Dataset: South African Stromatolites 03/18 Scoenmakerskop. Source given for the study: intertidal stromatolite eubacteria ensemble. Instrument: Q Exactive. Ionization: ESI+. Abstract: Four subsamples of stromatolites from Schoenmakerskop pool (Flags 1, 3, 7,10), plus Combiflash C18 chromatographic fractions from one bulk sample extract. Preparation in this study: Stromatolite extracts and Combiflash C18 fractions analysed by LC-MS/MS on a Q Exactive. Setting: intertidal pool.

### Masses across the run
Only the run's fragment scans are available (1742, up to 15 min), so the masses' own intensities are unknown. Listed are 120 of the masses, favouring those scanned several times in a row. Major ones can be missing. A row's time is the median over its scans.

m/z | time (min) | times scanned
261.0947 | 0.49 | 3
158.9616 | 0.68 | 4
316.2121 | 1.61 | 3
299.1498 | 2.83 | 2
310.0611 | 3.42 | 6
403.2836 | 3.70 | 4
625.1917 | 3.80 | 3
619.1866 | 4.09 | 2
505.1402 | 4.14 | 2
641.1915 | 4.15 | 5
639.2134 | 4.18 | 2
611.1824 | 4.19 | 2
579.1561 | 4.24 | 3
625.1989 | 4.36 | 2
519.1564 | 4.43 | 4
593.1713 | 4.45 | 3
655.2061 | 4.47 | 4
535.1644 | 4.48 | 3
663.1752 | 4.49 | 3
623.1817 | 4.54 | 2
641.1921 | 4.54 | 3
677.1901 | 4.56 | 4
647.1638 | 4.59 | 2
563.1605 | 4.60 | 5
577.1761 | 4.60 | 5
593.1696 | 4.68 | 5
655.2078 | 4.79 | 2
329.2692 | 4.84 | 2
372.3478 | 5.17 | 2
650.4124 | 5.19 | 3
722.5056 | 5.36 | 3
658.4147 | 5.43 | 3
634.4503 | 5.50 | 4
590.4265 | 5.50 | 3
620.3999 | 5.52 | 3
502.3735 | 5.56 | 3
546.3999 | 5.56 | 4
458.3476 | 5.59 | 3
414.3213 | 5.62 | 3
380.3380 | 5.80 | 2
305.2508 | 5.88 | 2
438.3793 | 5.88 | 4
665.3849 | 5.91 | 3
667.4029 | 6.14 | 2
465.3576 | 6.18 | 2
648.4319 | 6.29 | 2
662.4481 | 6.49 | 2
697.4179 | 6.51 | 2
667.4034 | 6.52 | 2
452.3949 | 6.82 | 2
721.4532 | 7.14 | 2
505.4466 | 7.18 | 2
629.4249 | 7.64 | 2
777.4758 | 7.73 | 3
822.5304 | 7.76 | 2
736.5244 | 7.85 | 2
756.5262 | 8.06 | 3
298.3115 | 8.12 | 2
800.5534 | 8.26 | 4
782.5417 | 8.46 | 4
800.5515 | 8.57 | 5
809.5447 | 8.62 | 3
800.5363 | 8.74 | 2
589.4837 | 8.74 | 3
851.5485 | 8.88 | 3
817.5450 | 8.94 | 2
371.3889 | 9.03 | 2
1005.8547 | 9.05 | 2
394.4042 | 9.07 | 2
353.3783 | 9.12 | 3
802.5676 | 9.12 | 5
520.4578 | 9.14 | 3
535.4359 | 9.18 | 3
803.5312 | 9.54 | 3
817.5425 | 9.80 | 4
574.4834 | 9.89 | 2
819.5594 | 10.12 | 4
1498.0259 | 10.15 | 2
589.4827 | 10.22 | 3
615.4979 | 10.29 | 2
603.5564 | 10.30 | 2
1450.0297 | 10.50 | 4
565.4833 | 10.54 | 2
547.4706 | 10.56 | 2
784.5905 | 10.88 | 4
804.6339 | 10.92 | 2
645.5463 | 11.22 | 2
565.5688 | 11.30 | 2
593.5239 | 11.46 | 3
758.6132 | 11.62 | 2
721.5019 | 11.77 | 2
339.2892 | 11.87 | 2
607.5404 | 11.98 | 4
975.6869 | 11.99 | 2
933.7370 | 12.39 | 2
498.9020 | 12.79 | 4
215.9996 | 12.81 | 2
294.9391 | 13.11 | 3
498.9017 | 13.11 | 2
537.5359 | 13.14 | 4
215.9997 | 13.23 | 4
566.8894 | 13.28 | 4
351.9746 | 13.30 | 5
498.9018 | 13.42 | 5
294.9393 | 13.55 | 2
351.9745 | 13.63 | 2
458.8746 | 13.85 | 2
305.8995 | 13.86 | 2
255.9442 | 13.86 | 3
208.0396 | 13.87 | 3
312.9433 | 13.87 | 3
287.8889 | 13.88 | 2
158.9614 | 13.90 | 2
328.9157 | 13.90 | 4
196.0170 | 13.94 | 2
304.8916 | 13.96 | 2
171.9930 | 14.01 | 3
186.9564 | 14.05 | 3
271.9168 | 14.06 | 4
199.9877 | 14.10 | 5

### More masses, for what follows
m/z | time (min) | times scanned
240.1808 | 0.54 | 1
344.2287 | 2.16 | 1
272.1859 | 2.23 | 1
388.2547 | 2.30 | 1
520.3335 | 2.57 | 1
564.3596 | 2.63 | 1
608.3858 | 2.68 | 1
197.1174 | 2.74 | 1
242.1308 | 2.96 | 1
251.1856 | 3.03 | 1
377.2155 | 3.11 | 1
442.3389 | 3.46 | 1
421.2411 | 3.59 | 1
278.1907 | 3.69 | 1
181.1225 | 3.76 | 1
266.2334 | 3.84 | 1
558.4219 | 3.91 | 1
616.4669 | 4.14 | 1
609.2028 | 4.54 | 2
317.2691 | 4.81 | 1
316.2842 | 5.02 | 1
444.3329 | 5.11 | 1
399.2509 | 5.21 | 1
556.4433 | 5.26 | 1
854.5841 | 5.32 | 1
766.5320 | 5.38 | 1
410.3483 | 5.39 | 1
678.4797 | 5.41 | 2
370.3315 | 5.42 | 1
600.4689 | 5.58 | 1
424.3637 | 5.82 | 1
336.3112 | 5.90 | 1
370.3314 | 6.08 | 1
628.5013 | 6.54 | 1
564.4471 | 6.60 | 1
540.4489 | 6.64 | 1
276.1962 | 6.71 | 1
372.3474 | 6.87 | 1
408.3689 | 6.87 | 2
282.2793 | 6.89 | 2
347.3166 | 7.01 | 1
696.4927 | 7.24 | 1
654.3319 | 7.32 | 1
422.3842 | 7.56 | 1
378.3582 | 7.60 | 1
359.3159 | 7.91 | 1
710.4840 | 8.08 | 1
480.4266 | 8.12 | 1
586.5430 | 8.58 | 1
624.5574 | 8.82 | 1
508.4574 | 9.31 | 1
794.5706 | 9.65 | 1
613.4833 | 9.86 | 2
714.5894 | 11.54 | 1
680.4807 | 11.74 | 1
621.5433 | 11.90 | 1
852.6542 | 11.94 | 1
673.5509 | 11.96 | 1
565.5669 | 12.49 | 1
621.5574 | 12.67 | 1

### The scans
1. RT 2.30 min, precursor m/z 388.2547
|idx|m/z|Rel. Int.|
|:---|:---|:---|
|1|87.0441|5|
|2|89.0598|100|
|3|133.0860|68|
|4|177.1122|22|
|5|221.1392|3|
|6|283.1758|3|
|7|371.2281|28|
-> [M+NH4]+ of C16H34O9, probably Octaethylene glycol, OCCOCCOCCOCCOCCOCCOCCOCCO. Estimated probability 0.78. Class: Organooxygen compounds.
Annotated peaks: 87.0441 C4H7O2+ | 89.0598 C4H9O2+ (*CCOCCO) | 133.0860 C6H13O3+ (*CCOCCOCCO) | 177.1122 C8H17O4+ (*CCOCCOCCOCCO) | 371.2281 C16H35O9+ loss of NH3
Structure candidates for C16H34O9 [M+NH4]+, most likely first: 78% Octaethylene glycol, OCCOCCOCCOCCOCCOCCOCCOCCO | 22% something else

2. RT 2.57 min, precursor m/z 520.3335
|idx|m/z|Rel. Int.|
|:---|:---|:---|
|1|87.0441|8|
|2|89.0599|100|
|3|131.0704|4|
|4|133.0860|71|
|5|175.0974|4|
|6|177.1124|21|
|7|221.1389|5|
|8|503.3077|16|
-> [M+NH4]+ of undecaethylene glycol (C22H46O12); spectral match. OCCOCCOCCOCCOCCOCCOCCOCCOCCOCCOCCO.
Annotated peaks: 87.0441 C4H7O2+ | 89.0599 C4H9O2+ (*CCOCCO) | 131.0704 C6H11O3+ | 133.0860 C6H13O3+ (*CCOCCOCCO) | 175.0974 C8H15O4+ | 177.1124 C8H17O4+ (*CCOCCOCCOCCO) | 221.1389 C10H21O5+ (*CCOCCOCCOCCOCCO) | 503.3077 C22H47O12+ loss of NH3

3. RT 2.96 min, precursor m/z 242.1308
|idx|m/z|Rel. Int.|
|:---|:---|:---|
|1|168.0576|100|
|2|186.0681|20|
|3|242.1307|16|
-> [M+H]+ of threo-Dihydrobupropion (C13H20ClNO); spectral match. CC(C)(C)NC(C)C(O)c1cccc(Cl)c1.
Annotated peaks: 168.0576 C9H11ClN+ loss of C4H10O | 186.0681 C9H13ClNO+ (*NC(C)C(O)c1cccc(Cl)c1) | 242.1307 precursor

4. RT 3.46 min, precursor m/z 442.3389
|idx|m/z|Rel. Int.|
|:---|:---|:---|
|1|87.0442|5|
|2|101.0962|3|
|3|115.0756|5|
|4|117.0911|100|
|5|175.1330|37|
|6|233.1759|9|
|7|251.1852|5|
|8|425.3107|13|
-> [M+NH4]+ of C21H44O8, probably PPG (7), CC(O)COC(C)COC(C)COC(C)COC(C)COC(C)COC(C)CO. Estimated probability 0.76. Class: Organooxygen compounds.
Annotated peaks: 87.0442 C4H7O2+ | 115.0756 C6H11O2+ | 117.0911 C6H13O2+ | 175.1330 C9H19O3+ | 233.1759 C12H25O4+ | 251.1852 C12H27O5+ | 425.3107 C21H45O8+ loss of NH3
Structure candidates for C21H44O8 [M+NH4]+, most likely first: 76% PPG (7), CC(O)COC(C)COC(C)COC(C)COC(C)COC(C)COC(C)CO | 4% CC(O)COCC(C)OCC(C)OCC(C)OCC(C)OCC(C)OCC(C)O | 20% something else

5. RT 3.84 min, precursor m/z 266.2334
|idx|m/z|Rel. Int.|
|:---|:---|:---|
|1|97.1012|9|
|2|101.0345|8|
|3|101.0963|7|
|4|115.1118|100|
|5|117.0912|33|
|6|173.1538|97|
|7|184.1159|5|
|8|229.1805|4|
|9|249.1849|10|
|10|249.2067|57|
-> Tentatively Tri(propylene glycol) butyl ether, CCCCOCC(C)OCC(C)OCC(C)O (C13H28O4, [M+NH4]+). Estimated probability 0.58.
Annotated peaks: 97.1012 C7H13+ | 101.0963 C6H13O+ | 115.1118 C7H15O+ | 117.0912 C6H13O2+ | 173.1538 C10H21O2+ | 249.2067 C13H29O4+ loss of NH3
Structure candidates for C13H28O4 [M+NH4]+, most likely first: 58% Tri(propylene glycol) butyl ether, CCCCOCC(C)OCC(C)OCC(C)O | 8% 3-[3-(3-butoxypropoxy)propoxy]propan-1-ol, CCCCOCCCOCCCOCCCO | 34% something else

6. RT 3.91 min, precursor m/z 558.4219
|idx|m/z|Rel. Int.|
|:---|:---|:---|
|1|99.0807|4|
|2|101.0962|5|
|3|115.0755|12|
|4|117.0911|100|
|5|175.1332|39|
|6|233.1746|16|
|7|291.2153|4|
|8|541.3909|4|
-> Tentatively PPG (9), CC(O)COC(C)COC(C)COC(C)COC(C)COC(C)COC(C)COC(C)COC(C)CO (C27H56O10, [M+NH4]+). Estimated probability 0.67.
Annotated peaks: 99.0807 C6H11O+ | 101.0962 C6H13O+ | 115.0755 C6H11O2+ | 117.0911 C6H13O2+ | 175.1332 C9H19O3+ | 233.1746 C12H25O4+
Structure candidates for C27H56O10 [M+NH4]+, most likely first: 67% PPG (9), CC(O)COC(C)COC(C)COC(C)COC(C)COC(C)COC(C)COC(C)COC(C)CO | 33% something else

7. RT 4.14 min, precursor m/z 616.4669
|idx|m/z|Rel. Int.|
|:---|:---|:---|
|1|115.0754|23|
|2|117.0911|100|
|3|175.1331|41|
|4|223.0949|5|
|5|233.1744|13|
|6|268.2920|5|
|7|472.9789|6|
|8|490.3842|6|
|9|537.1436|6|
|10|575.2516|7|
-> PPG (10), CC(O)COC(C)COC(C)COC(C)COC(C)COC(C)COC(C)COC(C)COC(C)COC(C)CO or a close isomer (C30H62O11, [M+NH4]+). Estimated probability 0.91.
Annotated peaks: 115.0754 C6H11O2+ | 117.0911 C6H13O2+ | 175.1331 C9H19O3+ | 233.1744 C12H25O4+
Structure candidates for C30H62O11 [M+NH4]+, most likely first: 46% PPG (10), CC(O)COC(C)COC(C)COC(C)COC(C)COC(C)COC(C)COC(C)COC(C)COC(C)CO | 10% CC(O)COC(C)COC(C)COC(C)COC(C)COCC(C)OCC(C)OCC(C)OCC(C)OCC(C)O | 44% something else

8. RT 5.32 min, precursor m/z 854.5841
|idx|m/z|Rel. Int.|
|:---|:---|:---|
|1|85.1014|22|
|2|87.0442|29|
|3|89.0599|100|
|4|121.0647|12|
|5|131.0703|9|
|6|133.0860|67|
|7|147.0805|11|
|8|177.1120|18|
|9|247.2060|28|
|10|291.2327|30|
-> Tentatively CCCCCCCCCc1ccc(OCCOCCOCCOCCOCCOCCOCCOCCOCCOCCOCCOCCOCCOCCO)cc1 or a related isomer (C43H80O15, [M+NH4]+). Estimated probability 0.52.
Annotated peaks: 85.1014 C6H13+ | 87.0442 C4H7O2+ | 89.0599 C4H9O2+ | 121.0647 C8H9O+ | 131.0703 C6H11O3+ | 133.0860 C6H13O3+ | 147.0805 C10H11O+ | 177.1120 C8H17O4+ | 247.2060 C17H27O+ | 291.2327 C19H31O2+
Structure candidates for C43H80O15 [M+NH4]+, most likely first: 33% CCCCCCCCCc1ccc(OCCOCCOCCOCCOCCOCCOCCOCCOCCOCCOCCOCCOCCOCCO)cc1 | 6% CCC(C)CCC(CC)c1ccc(OCCOCCOCCOCCOCCOCCOCCOCCOCCOCCOCCOCCOCCOCCO)cc1 | 4% CCCCCCC(C)(C)c1ccc(OCCOCCOCCOCCOCCOCCOCCOCCOCCOCCOCCOCCOCCOCCO)cc1 | 57% something else

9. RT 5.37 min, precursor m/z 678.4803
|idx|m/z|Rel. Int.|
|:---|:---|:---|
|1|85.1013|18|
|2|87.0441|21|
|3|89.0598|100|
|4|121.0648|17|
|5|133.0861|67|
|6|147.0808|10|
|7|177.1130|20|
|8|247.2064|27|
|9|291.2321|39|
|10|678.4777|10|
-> Tentatively CCCCCCCCCc1ccc(OCCOCCOCCOCCOCCOCCOCCOCCOCCOCCO)cc1 or a related isomer (C35H64O11, [M+NH4]+). Estimated probability 0.52.
Annotated peaks: 85.1013 C6H13+ | 87.0441 C4H7O2+ | 89.0598 C4H9O2+ | 121.0648 C8H9O+ | 133.0861 C6H13O3+ | 147.0808 C10H11O+ | 177.1130 C8H17O4+ | 247.2064 C17H27O+ | 291.2321 C19H31O2+ | 678.4777 precursor
Structure candidates for C35H64O11 [M+NH4]+, most likely first: 18% CCCCCCCCCc1ccc(OCCOCCOCCOCCOCCOCCOCCOCCOCCOCCO)cc1 | 14% CCCCCCC(C)(C)c1ccc(OCCOCCOCCOCCOCCOCCOCCOCCOCCOCCO)cc1 | 6% CC(C)CC(C)CC(C)c1ccc(OCCOCCOCCOCCOCCOCCOCCOCCOCCOCCO)cc1 | 62% something else

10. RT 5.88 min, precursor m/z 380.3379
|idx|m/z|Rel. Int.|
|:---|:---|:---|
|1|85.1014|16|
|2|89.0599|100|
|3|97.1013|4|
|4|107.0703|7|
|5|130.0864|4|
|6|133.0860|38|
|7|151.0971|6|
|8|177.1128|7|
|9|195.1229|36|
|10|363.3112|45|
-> [M+NH4]+ of C20H42O5; probably 3,6,9,12-Tetraoxatetracosan-1-ol, CCCCCCCCCCCCOCCOCCOCCOCCO or a near isomer. Estimated probability 0.74.
Annotated peaks: 85.1014 C6H13+ | 97.1013 C7H13+ | 107.0703 C4H11O3+ | 151.0971 C6H15O4+ | 195.1229 C8H19O5+ | 363.3112 C20H43O5+ loss of NH3

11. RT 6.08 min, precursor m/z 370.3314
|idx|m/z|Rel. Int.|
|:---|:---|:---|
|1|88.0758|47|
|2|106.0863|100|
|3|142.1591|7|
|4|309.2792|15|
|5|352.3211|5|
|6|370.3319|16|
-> Lipid FA 18:1 amide of diethanolamine (C22H43NO3, [M+H]+); chains and positions are not fixed. Estimated probability 0.92.
Annotated peaks: 88.0758 C4H10NO+ | 106.0863 C4H12NO2+ | 142.1591 C9H20N+ | 309.2792 C20H37O2+ loss of C2H7NO | 352.3211 C22H42NO2+ loss of H2O | 370.3319 precursor

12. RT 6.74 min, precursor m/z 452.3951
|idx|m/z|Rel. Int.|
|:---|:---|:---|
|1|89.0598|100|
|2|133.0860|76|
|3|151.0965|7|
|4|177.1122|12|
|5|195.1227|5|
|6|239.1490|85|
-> [M+NH4]+ of C24H50O6; probably CCCCCCCCCCCCCCOCCOCCOCCOCCOCCO or a near isomer. Estimated probability 0.75.
Annotated peaks: 151.0965 C6H15O4+ | 195.1227 C8H19O5+ | 239.1490 C10H23O6+

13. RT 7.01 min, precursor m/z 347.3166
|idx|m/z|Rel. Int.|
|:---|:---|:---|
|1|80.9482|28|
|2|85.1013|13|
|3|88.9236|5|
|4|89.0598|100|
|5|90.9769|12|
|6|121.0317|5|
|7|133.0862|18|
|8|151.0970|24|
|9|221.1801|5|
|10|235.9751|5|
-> [M+H]+ of C20H42O4; probably 2-[2-(2-tetradecoxyethoxy)ethoxy]ethanol, CCCCCCCCCCCCCCOCCOCCOCCO or a near isomer. Estimated probability 0.70.
Annotated peaks: 85.1013 C6H13+ | 151.0970 C6H15O4+

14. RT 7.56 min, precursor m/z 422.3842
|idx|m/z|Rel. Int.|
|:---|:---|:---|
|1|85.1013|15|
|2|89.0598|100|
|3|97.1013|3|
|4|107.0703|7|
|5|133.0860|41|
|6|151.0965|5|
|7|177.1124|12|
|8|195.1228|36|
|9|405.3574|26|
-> Tentatively 2-[2-[2-(2-pentadecoxyethoxy)ethoxy]ethoxy]ethanol, CCCCCCCCCCCCCCCOCCOCCOCCOCCO or a related isomer (C23H48O5, [M+NH4]+). Estimated probability 0.52.
Annotated peaks: 85.1013 C6H13+ | 107.0703 C4H11O3+ | 151.0965 C6H15O4+ | 195.1228 C8H19O5+ | 405.3574 C23H49O5+ loss of NH3

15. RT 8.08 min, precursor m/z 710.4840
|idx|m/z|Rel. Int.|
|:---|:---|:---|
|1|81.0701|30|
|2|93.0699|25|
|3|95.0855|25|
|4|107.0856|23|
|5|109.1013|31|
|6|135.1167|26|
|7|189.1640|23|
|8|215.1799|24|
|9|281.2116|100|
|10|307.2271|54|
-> [M+NH4]+ of MGDG 14:2_16:3, C39H64O10 (rule-based lipid annotation). Chain lengths come from the fragments; sn-positions and double-bond positions are open.
Annotated peaks: 81.0701 C6H9+ | 93.0699 C7H9+ | 95.0855 C7H11+ | 107.0856 C8H11+ | 109.1013 C8H13+ | 135.1167 C10H15+ | 189.1640 C14H21+ | 215.1799 C16H23+ | 281.2116 C17H29O3+ | 307.2271 C19H31O3+

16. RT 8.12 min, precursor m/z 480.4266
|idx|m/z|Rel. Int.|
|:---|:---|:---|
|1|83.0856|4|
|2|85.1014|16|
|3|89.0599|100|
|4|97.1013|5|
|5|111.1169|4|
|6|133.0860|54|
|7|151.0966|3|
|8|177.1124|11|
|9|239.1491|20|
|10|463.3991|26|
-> Tentatively 2-[2-[2-[2-(2-hexadecoxyethoxy)ethoxy]ethoxy]ethoxy]ethanol, CCCCCCCCCCCCCCCCOCCOCCOCCOCCOCCO or a related isomer (C26H54O6, [M+NH4]+). Estimated probability 0.69.
Annotated peaks: 85.1014 C6H13+ | 97.1013 C7H13+ | 239.1491 C10H23O6+ | 463.3991 C26H55O6+ loss of NH3

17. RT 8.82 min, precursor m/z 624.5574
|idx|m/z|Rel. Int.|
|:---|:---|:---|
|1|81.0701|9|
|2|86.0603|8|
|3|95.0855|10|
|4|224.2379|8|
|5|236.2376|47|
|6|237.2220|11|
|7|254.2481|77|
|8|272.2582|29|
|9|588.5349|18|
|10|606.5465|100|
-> Probably Cer 38:2;O4, C38H73NO5, as [M+H]+. Estimated probability 0.84.
Annotated peaks: 81.0701 C6H9+ | 86.0603 C4H8NO+ | 95.0855 C7H11+ | 224.2379 C15H30N+ | 236.2376 C16H30N+ | 237.2220 C16H29O+ | 254.2481 C16H32NO+ | 272.2582 C16H34NO2+ | 588.5349 C38H70NO3+ loss of 2 H2O | 606.5465 C38H72NO4+ loss of H2O

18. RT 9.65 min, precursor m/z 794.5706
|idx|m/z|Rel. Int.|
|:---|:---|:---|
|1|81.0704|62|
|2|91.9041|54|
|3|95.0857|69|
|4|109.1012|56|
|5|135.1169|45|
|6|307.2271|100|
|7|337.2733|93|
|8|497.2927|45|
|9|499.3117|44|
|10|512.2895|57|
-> Tentatively the lipid PE 40:4;O (C45H82NO9P, [M+H-H2O]+). Estimated probability 0.53.
Annotated peaks: 81.0704 C6H9+ | 95.0857 C7H11+ | 109.1012 C8H13+ | 135.1169 C10H15+ | 307.2271 C19H31O3+ | 337.2733 C21H37O3+ | 512.2895 C27H45O7P+•

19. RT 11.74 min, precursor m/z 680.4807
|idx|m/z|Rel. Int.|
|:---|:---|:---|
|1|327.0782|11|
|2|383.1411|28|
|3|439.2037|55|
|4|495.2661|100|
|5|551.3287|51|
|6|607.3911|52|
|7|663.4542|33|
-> [M+NH4]+ of C42H63O4P, probably Tris(2,4-di-tert-butylphenyl)phosphate, CC(C)(C)c1ccc(OP(=O)(Oc2ccc(C(C)(C)C)cc2C(C)(C)C)Oc2ccc(C(C)(C)C)cc2C(C)(C)C)c(C(C)(C)C)c1. Estimated probability 0.84.
Annotated peaks: 327.0782 C18H16O4P+ | 383.1411 C22H24O4P+ | 439.2037 C26H32O4P+ | 495.2661 C30H40O4P+ | 551.3287 C34H48O4P+ | 607.3911 C38H56O4P+ loss of C4H11N | 663.4542 C42H64O4P+ loss of NH3
Structure candidates for C42H63O4P [M+NH4]+, most likely first: 84% Tris(2,4-di-tert-butylphenyl)phosphate, CC(C)(C)c1ccc(OP(=O)(Oc2ccc(C(C)(C)C)cc2C(C)(C)C)Oc2ccc(C(C)(C)C)cc2C(C)(C)C)c(C(C)(C)C)c1 | 16% something else

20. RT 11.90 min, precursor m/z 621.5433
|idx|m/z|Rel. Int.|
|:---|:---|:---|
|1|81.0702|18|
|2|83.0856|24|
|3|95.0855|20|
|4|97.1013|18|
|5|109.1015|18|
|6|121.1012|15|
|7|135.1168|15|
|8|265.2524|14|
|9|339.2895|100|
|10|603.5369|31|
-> Level 3: C39H72O5 | [M+H]+ | DG 18:1_18:1 or isomer. Double-bond positions are not determined.
Annotated peaks: 81.0702 C6H9+ | 83.0856 C6H11+ | 95.0855 C7H11+ | 97.1013 C7H13+ | 109.1015 C8H13+ | 121.1012 C9H13+ | 135.1168 C10H15+ | 265.2524 C18H33O+ | 339.2895 C21H39O3+

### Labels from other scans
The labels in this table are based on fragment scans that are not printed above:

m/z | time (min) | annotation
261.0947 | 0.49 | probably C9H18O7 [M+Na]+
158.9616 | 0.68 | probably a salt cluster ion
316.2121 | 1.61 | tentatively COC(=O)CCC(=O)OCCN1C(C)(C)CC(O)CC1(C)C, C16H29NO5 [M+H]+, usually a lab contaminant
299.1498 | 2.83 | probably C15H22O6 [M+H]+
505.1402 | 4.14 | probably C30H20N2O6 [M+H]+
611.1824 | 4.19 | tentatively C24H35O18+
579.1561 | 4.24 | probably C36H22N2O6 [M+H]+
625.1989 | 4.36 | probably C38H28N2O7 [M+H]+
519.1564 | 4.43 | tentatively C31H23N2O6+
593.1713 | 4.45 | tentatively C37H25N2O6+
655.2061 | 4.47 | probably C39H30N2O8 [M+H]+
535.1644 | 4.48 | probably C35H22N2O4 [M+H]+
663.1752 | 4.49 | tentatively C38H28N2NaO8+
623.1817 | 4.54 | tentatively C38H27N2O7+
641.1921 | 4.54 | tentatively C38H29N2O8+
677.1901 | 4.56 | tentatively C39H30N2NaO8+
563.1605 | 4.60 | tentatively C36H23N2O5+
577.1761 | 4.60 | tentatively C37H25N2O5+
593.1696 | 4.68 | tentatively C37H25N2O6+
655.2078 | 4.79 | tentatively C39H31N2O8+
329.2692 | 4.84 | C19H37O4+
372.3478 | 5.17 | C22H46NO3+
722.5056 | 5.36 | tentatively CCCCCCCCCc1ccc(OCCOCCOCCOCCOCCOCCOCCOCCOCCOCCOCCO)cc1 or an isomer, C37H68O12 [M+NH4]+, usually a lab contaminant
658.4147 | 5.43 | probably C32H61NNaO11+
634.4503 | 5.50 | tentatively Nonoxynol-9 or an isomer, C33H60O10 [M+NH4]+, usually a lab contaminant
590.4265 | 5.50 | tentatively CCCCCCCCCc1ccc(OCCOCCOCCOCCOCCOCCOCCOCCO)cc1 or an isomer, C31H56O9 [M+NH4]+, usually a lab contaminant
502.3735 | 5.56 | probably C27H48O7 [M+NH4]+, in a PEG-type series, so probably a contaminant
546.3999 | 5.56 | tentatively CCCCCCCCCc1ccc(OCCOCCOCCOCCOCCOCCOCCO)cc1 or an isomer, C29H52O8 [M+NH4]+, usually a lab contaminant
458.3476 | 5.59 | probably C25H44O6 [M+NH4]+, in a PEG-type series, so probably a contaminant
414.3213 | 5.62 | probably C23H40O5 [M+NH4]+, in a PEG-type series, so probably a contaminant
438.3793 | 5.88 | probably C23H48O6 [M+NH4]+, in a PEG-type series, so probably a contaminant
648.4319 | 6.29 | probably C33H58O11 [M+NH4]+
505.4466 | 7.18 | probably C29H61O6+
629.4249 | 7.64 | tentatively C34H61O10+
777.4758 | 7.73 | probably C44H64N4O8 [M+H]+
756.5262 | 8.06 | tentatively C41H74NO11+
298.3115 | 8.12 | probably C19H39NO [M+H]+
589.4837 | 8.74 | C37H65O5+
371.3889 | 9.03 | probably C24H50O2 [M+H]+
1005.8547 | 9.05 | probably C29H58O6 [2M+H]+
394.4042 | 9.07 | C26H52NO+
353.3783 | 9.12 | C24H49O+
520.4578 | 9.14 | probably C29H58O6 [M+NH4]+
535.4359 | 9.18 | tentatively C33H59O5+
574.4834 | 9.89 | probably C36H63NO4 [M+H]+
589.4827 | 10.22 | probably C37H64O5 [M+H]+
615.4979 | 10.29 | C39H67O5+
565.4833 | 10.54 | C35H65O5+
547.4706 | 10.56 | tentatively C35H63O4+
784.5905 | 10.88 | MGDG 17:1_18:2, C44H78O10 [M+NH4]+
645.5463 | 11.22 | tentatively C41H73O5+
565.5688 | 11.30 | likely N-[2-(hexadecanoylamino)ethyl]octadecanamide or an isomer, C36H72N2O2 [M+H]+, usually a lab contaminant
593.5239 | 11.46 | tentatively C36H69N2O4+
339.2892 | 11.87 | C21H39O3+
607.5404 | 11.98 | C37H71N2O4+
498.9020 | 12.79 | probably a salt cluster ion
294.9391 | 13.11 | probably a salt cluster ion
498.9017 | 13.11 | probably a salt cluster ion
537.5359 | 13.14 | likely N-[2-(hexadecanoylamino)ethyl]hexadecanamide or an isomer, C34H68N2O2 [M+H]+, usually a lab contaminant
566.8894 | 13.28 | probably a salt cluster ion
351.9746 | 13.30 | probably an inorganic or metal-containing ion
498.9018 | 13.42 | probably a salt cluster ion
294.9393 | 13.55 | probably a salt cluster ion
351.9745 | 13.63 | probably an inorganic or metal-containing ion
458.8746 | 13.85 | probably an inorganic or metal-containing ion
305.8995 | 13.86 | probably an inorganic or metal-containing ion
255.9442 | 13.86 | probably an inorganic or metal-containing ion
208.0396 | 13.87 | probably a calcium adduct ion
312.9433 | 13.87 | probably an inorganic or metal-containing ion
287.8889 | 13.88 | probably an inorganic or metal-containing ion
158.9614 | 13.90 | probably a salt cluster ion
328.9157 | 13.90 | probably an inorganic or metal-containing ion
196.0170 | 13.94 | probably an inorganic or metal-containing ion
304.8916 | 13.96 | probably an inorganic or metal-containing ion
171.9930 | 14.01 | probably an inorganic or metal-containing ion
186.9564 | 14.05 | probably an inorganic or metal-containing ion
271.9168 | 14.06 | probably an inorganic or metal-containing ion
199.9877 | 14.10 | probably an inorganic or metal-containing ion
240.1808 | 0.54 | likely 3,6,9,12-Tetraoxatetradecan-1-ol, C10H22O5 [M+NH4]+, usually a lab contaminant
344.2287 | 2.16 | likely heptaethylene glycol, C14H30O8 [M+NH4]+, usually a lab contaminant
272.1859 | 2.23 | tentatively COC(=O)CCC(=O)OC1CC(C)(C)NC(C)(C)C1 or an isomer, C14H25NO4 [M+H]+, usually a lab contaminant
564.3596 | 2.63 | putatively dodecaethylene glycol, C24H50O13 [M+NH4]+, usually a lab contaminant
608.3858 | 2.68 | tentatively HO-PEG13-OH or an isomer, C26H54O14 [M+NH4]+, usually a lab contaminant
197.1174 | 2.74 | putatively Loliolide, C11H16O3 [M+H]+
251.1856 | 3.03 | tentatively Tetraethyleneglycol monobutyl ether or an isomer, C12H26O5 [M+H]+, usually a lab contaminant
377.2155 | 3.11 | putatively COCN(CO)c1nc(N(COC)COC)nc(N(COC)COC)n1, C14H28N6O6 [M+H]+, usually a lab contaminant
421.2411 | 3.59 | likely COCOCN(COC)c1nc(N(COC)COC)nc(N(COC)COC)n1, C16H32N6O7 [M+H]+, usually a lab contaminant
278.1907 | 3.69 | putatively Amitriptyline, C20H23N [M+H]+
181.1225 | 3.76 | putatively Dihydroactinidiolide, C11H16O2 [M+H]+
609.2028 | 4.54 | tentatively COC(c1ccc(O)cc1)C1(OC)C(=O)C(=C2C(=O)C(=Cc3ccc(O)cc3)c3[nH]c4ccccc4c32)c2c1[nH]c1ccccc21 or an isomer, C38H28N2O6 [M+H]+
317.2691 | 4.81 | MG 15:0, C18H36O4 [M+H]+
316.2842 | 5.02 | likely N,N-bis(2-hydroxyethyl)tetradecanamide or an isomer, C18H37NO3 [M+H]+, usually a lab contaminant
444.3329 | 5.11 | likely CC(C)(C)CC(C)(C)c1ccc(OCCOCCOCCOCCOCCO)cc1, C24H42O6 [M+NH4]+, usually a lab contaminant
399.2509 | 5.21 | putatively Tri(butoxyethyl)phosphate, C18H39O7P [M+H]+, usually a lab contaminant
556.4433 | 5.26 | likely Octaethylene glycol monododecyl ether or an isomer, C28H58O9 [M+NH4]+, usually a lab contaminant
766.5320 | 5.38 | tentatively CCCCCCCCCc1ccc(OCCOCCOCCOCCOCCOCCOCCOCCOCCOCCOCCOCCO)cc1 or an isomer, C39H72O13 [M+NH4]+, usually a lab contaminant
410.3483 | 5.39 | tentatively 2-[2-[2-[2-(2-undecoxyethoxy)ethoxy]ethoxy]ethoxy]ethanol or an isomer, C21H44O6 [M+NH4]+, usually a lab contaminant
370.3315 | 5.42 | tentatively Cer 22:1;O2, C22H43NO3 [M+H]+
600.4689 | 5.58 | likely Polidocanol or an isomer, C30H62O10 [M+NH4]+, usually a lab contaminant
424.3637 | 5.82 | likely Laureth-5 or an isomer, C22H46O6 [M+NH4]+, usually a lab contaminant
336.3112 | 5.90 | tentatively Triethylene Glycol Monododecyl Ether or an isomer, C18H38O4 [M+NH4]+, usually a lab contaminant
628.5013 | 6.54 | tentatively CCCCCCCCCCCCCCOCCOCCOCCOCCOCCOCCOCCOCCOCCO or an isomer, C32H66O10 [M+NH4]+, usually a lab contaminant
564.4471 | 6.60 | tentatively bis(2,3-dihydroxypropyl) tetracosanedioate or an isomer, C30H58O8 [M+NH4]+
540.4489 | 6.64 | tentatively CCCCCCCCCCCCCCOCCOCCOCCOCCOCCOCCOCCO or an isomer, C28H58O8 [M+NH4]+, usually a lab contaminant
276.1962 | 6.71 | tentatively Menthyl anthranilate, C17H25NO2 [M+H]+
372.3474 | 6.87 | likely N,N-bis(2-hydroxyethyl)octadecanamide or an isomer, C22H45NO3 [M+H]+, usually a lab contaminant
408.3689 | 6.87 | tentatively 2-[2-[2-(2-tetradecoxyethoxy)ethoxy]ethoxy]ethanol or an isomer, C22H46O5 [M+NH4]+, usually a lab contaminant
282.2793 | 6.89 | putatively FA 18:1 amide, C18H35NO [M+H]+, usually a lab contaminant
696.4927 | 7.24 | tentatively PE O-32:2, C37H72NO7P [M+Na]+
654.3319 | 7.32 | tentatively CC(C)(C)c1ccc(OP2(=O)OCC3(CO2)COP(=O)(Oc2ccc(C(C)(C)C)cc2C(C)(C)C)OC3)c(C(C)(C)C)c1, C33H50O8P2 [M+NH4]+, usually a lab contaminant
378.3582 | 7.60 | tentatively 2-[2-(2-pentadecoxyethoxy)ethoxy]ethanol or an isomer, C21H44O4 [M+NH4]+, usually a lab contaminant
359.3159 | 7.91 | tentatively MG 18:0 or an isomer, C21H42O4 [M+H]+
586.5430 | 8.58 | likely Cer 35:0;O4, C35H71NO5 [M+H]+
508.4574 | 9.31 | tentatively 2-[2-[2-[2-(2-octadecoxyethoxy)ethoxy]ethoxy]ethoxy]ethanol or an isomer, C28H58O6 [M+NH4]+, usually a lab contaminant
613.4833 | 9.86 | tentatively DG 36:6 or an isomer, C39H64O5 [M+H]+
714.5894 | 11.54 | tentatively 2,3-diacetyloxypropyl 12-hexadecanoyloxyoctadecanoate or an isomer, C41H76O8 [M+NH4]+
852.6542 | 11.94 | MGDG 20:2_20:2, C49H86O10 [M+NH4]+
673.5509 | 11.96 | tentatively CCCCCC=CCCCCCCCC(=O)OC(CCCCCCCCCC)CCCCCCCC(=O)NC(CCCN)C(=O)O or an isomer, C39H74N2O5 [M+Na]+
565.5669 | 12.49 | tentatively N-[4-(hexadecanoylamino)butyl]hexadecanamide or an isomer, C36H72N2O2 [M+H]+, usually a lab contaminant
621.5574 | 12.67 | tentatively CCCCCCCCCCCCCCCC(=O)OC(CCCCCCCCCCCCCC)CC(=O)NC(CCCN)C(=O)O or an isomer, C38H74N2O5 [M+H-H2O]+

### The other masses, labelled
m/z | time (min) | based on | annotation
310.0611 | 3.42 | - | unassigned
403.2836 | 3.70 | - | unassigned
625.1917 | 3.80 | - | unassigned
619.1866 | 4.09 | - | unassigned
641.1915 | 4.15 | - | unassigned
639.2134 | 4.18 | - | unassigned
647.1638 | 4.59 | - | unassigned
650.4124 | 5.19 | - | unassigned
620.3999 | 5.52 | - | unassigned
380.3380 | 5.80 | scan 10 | likely 3,6,9,12-Tetraoxatetracosan-1-ol or an isomer, C20H42O5 [M+NH4]+, usually a lab contaminant
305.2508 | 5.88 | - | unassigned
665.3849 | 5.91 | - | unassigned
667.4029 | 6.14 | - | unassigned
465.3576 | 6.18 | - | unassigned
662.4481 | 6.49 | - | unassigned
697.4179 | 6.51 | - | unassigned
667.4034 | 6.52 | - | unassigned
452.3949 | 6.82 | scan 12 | likely CCCCCCCCCCCCCCOCCOCCOCCOCCOCCO or an isomer, C24H50O6 [M+NH4]+, usually a lab contaminant
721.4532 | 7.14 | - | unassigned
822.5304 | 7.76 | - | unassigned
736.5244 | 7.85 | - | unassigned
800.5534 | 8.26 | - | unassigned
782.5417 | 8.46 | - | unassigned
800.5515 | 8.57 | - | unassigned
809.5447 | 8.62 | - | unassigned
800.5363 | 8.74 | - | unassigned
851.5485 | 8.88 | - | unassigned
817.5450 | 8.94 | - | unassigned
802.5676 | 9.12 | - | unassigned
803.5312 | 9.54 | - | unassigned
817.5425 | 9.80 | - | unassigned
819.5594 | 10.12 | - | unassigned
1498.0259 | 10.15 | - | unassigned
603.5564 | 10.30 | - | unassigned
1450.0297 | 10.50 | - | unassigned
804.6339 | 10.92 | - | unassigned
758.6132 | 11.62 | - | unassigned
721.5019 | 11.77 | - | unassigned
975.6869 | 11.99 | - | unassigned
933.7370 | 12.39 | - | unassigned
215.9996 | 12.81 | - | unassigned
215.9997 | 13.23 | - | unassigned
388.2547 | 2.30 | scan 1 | likely Octaethylene glycol, C16H34O9 [M+NH4]+, usually a lab contaminant
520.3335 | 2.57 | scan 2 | putatively undecaethylene glycol, C22H46O12 [M+NH4]+, usually a lab contaminant
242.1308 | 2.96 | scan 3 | putatively threo-Dihydrobupropion, C13H20ClNO [M+H]+
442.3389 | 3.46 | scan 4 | likely PPG (7), C21H44O8 [M+NH4]+, usually a lab contaminant
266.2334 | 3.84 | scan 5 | tentatively Tri(propylene glycol) butyl ether, C13H28O4 [M+NH4]+, usually a lab contaminant
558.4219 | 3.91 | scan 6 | tentatively PPG (9), C27H56O10 [M+NH4]+, usually a lab contaminant
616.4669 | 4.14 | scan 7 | PPG (10) or an isomer, C30H62O11 [M+NH4]+, usually a lab contaminant
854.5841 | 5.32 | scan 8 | tentatively CCCCCCCCCc1ccc(OCCOCCOCCOCCOCCOCCOCCOCCOCCOCCOCCOCCOCCOCCO)cc1 or an isomer, C43H80O15 [M+NH4]+, usually a lab contaminant
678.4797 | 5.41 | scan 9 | tentatively CCCCCCCCCc1ccc(OCCOCCOCCOCCOCCOCCOCCOCCOCCOCCO)cc1 or an isomer, C35H64O11 [M+NH4]+, usually a lab contaminant
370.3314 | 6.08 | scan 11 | FA 18:1 amide of diethanolamine, C22H43NO3 [M+H]+, usually a lab contaminant
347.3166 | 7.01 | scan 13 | likely 2-[2-(2-tetradecoxyethoxy)ethoxy]ethanol or an isomer, C20H42O4 [M+H]+, usually a lab contaminant
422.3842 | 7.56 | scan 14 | tentatively 2-[2-[2-(2-pentadecoxyethoxy)ethoxy]ethoxy]ethanol or an isomer, C23H48O5 [M+NH4]+, usually a lab contaminant
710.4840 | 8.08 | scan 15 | MGDG 14:2_16:3, C39H64O10 [M+NH4]+
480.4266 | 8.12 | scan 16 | tentatively 2-[2-[2-[2-(2-hexadecoxyethoxy)ethoxy]ethoxy]ethoxy]ethanol or an isomer, C26H54O6 [M+NH4]+, usually a lab contaminant
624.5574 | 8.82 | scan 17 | likely Cer 38:2;O4, C38H73NO5 [M+H]+
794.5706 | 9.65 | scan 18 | tentatively PE 40:4;O, C45H82NO9P [M+H-H2O]+
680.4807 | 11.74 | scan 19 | likely Tris(2,4-di-tert-butylphenyl)phosphate, C42H63O4P [M+NH4]+, usually a lab contaminant
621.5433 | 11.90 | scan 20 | tentatively DG 18:1_18:1 or an isomer, C39H72O5 [M+H]+

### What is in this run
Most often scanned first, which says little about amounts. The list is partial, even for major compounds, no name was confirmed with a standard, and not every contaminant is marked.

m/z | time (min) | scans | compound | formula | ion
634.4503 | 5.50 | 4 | tentatively Nonoxynol-9 or an isomer, usually a lab contaminant | C33H60O10 | [M+NH4]+
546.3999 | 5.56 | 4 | tentatively CCCCCCCCCc1ccc(OCCOCCOCCOCCOCCOCCOCCO)cc1 or an isomer, usually a lab contaminant | C29H52O8 | [M+NH4]+
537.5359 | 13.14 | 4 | likely N-[2-(hexadecanoylamino)ethyl]hexadecanamide or an isomer, usually a lab contaminant | C34H68N2O2 | [M+H]+
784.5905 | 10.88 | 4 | MGDG 17:1_18:2 | C44H78O10 | [M+NH4]+
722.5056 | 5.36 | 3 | tentatively CCCCCCCCCc1ccc(OCCOCCOCCOCCOCCOCCOCCOCCOCCOCCOCCO)cc1 or an isomer, usually a lab contaminant | C37H68O12 | [M+NH4]+
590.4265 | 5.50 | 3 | tentatively CCCCCCCCCc1ccc(OCCOCCOCCOCCOCCOCCOCCOCCO)cc1 or an isomer, usually a lab contaminant | C31H56O9 | [M+NH4]+
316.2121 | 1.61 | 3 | tentatively COC(=O)CCC(=O)OCCN1C(C)(C)CC(O)CC1(C)C, usually a lab contaminant | C16H29NO5 | [M+H]+
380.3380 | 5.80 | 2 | likely 3,6,9,12-Tetraoxatetracosan-1-ol or an isomer, usually a lab contaminant | C20H42O5 | [M+NH4]+
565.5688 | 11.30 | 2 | likely N-[2-(hexadecanoylamino)ethyl]octadecanamide or an isomer, usually a lab contaminant | C36H72N2O2 | [M+H]+
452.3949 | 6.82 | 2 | likely CCCCCCCCCCCCCCOCCOCCOCCOCCOCCO or an isomer, usually a lab contaminant | C24H50O6 | [M+NH4]+
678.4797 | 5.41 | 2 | tentatively CCCCCCCCCc1ccc(OCCOCCOCCOCCOCCOCCOCCOCCOCCOCCO)cc1 or an isomer, usually a lab contaminant | C35H64O11 | [M+NH4]+
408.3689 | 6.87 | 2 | tentatively 2-[2-[2-(2-tetradecoxyethoxy)ethoxy]ethoxy]ethanol or an isomer, usually a lab contaminant | C22H46O5 | [M+NH4]+
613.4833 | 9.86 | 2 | tentatively DG 36:6 or an isomer | C39H64O5 | [M+H]+
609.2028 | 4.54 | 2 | tentatively COC(c1ccc(O)cc1)C1(OC)C(=O)C(=C2C(=O)C(=Cc3ccc(O)cc3)c3[nH]c4ccccc4c32)c2c1[nH]c1ccccc21 or an isomer | C38H28N2O6 | [M+H]+
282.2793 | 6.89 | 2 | putatively FA 18:1 amide, usually a lab contaminant | C18H35NO | [M+H]+
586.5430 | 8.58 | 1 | likely Cer 35:0;O4 | C35H71NO5 | [M+H]+
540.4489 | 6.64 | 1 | tentatively CCCCCCCCCCCCCCOCCOCCOCCOCCOCCOCCOCCO or an isomer, usually a lab contaminant | C28H58O8 | [M+NH4]+
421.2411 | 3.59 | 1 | likely COCOCN(COC)c1nc(N(COC)COC)nc(N(COC)COC)n1, usually a lab contaminant | C16H32N6O7 | [M+H]+
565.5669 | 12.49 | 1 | tentatively N-[4-(hexadecanoylamino)butyl]hexadecanamide or an isomer, usually a lab contaminant | C36H72N2O2 | [M+H]+
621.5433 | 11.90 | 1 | tentatively DG 18:1_18:1 or an isomer | C39H72O5 | [M+H]+
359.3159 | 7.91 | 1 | tentatively MG 18:0 or an isomer | C21H42O4 | [M+H]+
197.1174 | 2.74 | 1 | putatively Loliolide | C11H16O3 | [M+H]+
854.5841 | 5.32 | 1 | tentatively CCCCCCCCCc1ccc(OCCOCCOCCOCCOCCOCCOCCOCCOCCOCCOCCOCCOCCOCCO)cc1 or an isomer, usually a lab contaminant | C43H80O15 | [M+NH4]+
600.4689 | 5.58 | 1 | likely Polidocanol or an isomer, usually a lab contaminant | C30H62O10 | [M+NH4]+
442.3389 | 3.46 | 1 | likely PPG (7), usually a lab contaminant | C21H44O8 | [M+NH4]+
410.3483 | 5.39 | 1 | tentatively 2-[2-[2-[2-(2-undecoxyethoxy)ethoxy]ethoxy]ethoxy]ethanol or an isomer, usually a lab contaminant | C21H44O6 | [M+NH4]+
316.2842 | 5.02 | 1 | likely N,N-bis(2-hydroxyethyl)tetradecanamide or an isomer, usually a lab contaminant | C18H37NO3 | [M+H]+
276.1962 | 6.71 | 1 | tentatively Menthyl anthranilate | C17H25NO2 | [M+H]+
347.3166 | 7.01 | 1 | likely 2-[2-(2-tetradecoxyethoxy)ethoxy]ethanol or an isomer, usually a lab contaminant | C20H42O4 | [M+H]+
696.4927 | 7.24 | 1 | tentatively PE O-32:2 | C37H72NO7P | [M+Na]+
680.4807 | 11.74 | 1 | likely Tris(2,4-di-tert-butylphenyl)phosphate, usually a lab contaminant | C42H63O4P | [M+NH4]+
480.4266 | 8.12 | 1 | tentatively 2-[2-[2-[2-(2-hexadecoxyethoxy)ethoxy]ethoxy]ethoxy]ethanol or an isomer, usually a lab contaminant | C26H54O6 | [M+NH4]+
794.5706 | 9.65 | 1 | tentatively PE 40:4;O | C45H82NO9P | [M+H-H2O]+
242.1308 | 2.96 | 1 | putatively threo-Dihydrobupropion | C13H20ClNO | [M+H]+
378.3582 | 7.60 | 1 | tentatively 2-[2-(2-pentadecoxyethoxy)ethoxy]ethanol or an isomer, usually a lab contaminant | C21H44O4 | [M+NH4]+
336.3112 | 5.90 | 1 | tentatively Triethylene Glycol Monododecyl Ether or an isomer, usually a lab contaminant | C18H38O4 | [M+NH4]+
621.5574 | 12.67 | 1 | tentatively CCCCCCCCCCCCCCCC(=O)OC(CCCCCCCCCCCCCC)CC(=O)NC(CCCN)C(=O)O or an isomer | C38H74N2O5 | [M+H-H2O]+
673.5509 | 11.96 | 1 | tentatively CCCCCC=CCCCCCCCC(=O)OC(CCCCCCCCCC)CCCCCCCC(=O)NC(CCCN)C(=O)O or an isomer | C39H74N2O5 | [M+Na]+
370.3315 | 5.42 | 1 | tentatively Cer 22:1;O2 | C22H43NO3 | [M+H]+
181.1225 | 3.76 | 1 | putatively Dihydroactinidiolide | C11H16O2 | [M+H]+
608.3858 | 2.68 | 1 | tentatively HO-PEG13-OH or an isomer, usually a lab contaminant | C26H54O14 | [M+NH4]+
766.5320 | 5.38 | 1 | tentatively CCCCCCCCCc1ccc(OCCOCCOCCOCCOCCOCCOCCOCCOCCOCCOCCOCCO)cc1 or an isomer, usually a lab contaminant | C39H72O13 | [M+NH4]+
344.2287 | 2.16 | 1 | likely heptaethylene glycol, usually a lab contaminant | C14H30O8 | [M+NH4]+
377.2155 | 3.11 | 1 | putatively COCN(CO)c1nc(N(COC)COC)nc(N(COC)COC)n1, usually a lab contaminant | C14H28N6O6 | [M+H]+
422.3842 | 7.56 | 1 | tentatively 2-[2-[2-(2-pentadecoxyethoxy)ethoxy]ethoxy]ethanol or an isomer, usually a lab contaminant | C23H48O5 | [M+NH4]+
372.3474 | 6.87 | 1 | likely N,N-bis(2-hydroxyethyl)octadecanamide or an isomer, usually a lab contaminant | C22H45NO3 | [M+H]+
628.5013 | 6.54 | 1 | tentatively CCCCCCCCCCCCCCOCCOCCOCCOCCOCCOCCOCCOCCOCCO or an isomer, usually a lab contaminant | C32H66O10 | [M+NH4]+
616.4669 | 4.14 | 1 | PPG (10) or an isomer, usually a lab contaminant | C30H62O11 | [M+NH4]+
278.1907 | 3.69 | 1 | putatively Amitriptyline | C20H23N | [M+H]+
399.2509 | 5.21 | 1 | putatively Tri(butoxyethyl)phosphate, usually a lab contaminant | C18H39O7P | [M+H]+
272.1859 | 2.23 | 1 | tentatively COC(=O)CCC(=O)OC1CC(C)(C)NC(C)(C)C1 or an isomer, usually a lab contaminant | C14H25NO4 | [M+H]+
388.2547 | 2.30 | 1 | likely Octaethylene glycol, usually a lab contaminant | C16H34O9 | [M+NH4]+
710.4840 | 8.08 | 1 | MGDG 14:2_16:3 | C39H64O10 | [M+NH4]+
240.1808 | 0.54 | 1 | likely 3,6,9,12-Tetraoxatetradecan-1-ol, usually a lab contaminant | C10H22O5 | [M+NH4]+
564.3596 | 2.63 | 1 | putatively dodecaethylene glycol, usually a lab contaminant | C24H50O13 | [M+NH4]+
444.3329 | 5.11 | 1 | likely CC(C)(C)CC(C)(C)c1ccc(OCCOCCOCCOCCOCCO)cc1, usually a lab contaminant | C24H42O6 | [M+NH4]+
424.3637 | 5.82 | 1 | likely Laureth-5 or an isomer, usually a lab contaminant | C22H46O6 | [M+NH4]+
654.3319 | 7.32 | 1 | tentatively CC(C)(C)c1ccc(OP2(=O)OCC3(CO2)COP(=O)(Oc2ccc(C(C)(C)C)cc2C(C)(C)C)OC3)c(C(C)(C)C)c1, usually a lab contaminant | C33H50O8P2 | [M+NH4]+
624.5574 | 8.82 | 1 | likely Cer 38:2;O4 | C38H73NO5 | [M+H]+
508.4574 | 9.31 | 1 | tentatively 2-[2-[2-[2-(2-octadecoxyethoxy)ethoxy]ethoxy]ethoxy]ethanol or an isomer, usually a lab contaminant | C28H58O6 | [M+NH4]+
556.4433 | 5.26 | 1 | likely Octaethylene glycol monododecyl ether or an isomer, usually a lab contaminant | C28H58O9 | [M+NH4]+
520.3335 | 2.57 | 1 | putatively undecaethylene glycol, usually a lab contaminant | C22H46O12 | [M+NH4]+
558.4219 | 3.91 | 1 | tentatively PPG (9), usually a lab contaminant | C27H56O10 | [M+NH4]+
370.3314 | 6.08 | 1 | FA 18:1 amide of diethanolamine, usually a lab contaminant | C22H43NO3 | [M+H]+
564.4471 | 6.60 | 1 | tentatively bis(2,3-dihydroxypropyl) tetracosanedioate or an isomer | C30H58O8 | [M+NH4]+
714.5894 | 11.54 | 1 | tentatively 2,3-diacetyloxypropyl 12-hexadecanoyloxyoctadecanoate or an isomer | C41H76O8 | [M+NH4]+
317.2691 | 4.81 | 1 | MG 15:0 | C18H36O4 | [M+H]+
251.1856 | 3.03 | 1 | tentatively Tetraethyleneglycol monobutyl ether or an isomer, usually a lab contaminant | C12H26O5 | [M+H]+
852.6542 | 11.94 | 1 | MGDG 20:2_20:2 | C49H86O10 | [M+NH4]+
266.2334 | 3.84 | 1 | tentatively Tri(propylene glycol) butyl ether, usually a lab contaminant | C13H28O4 | [M+NH4]+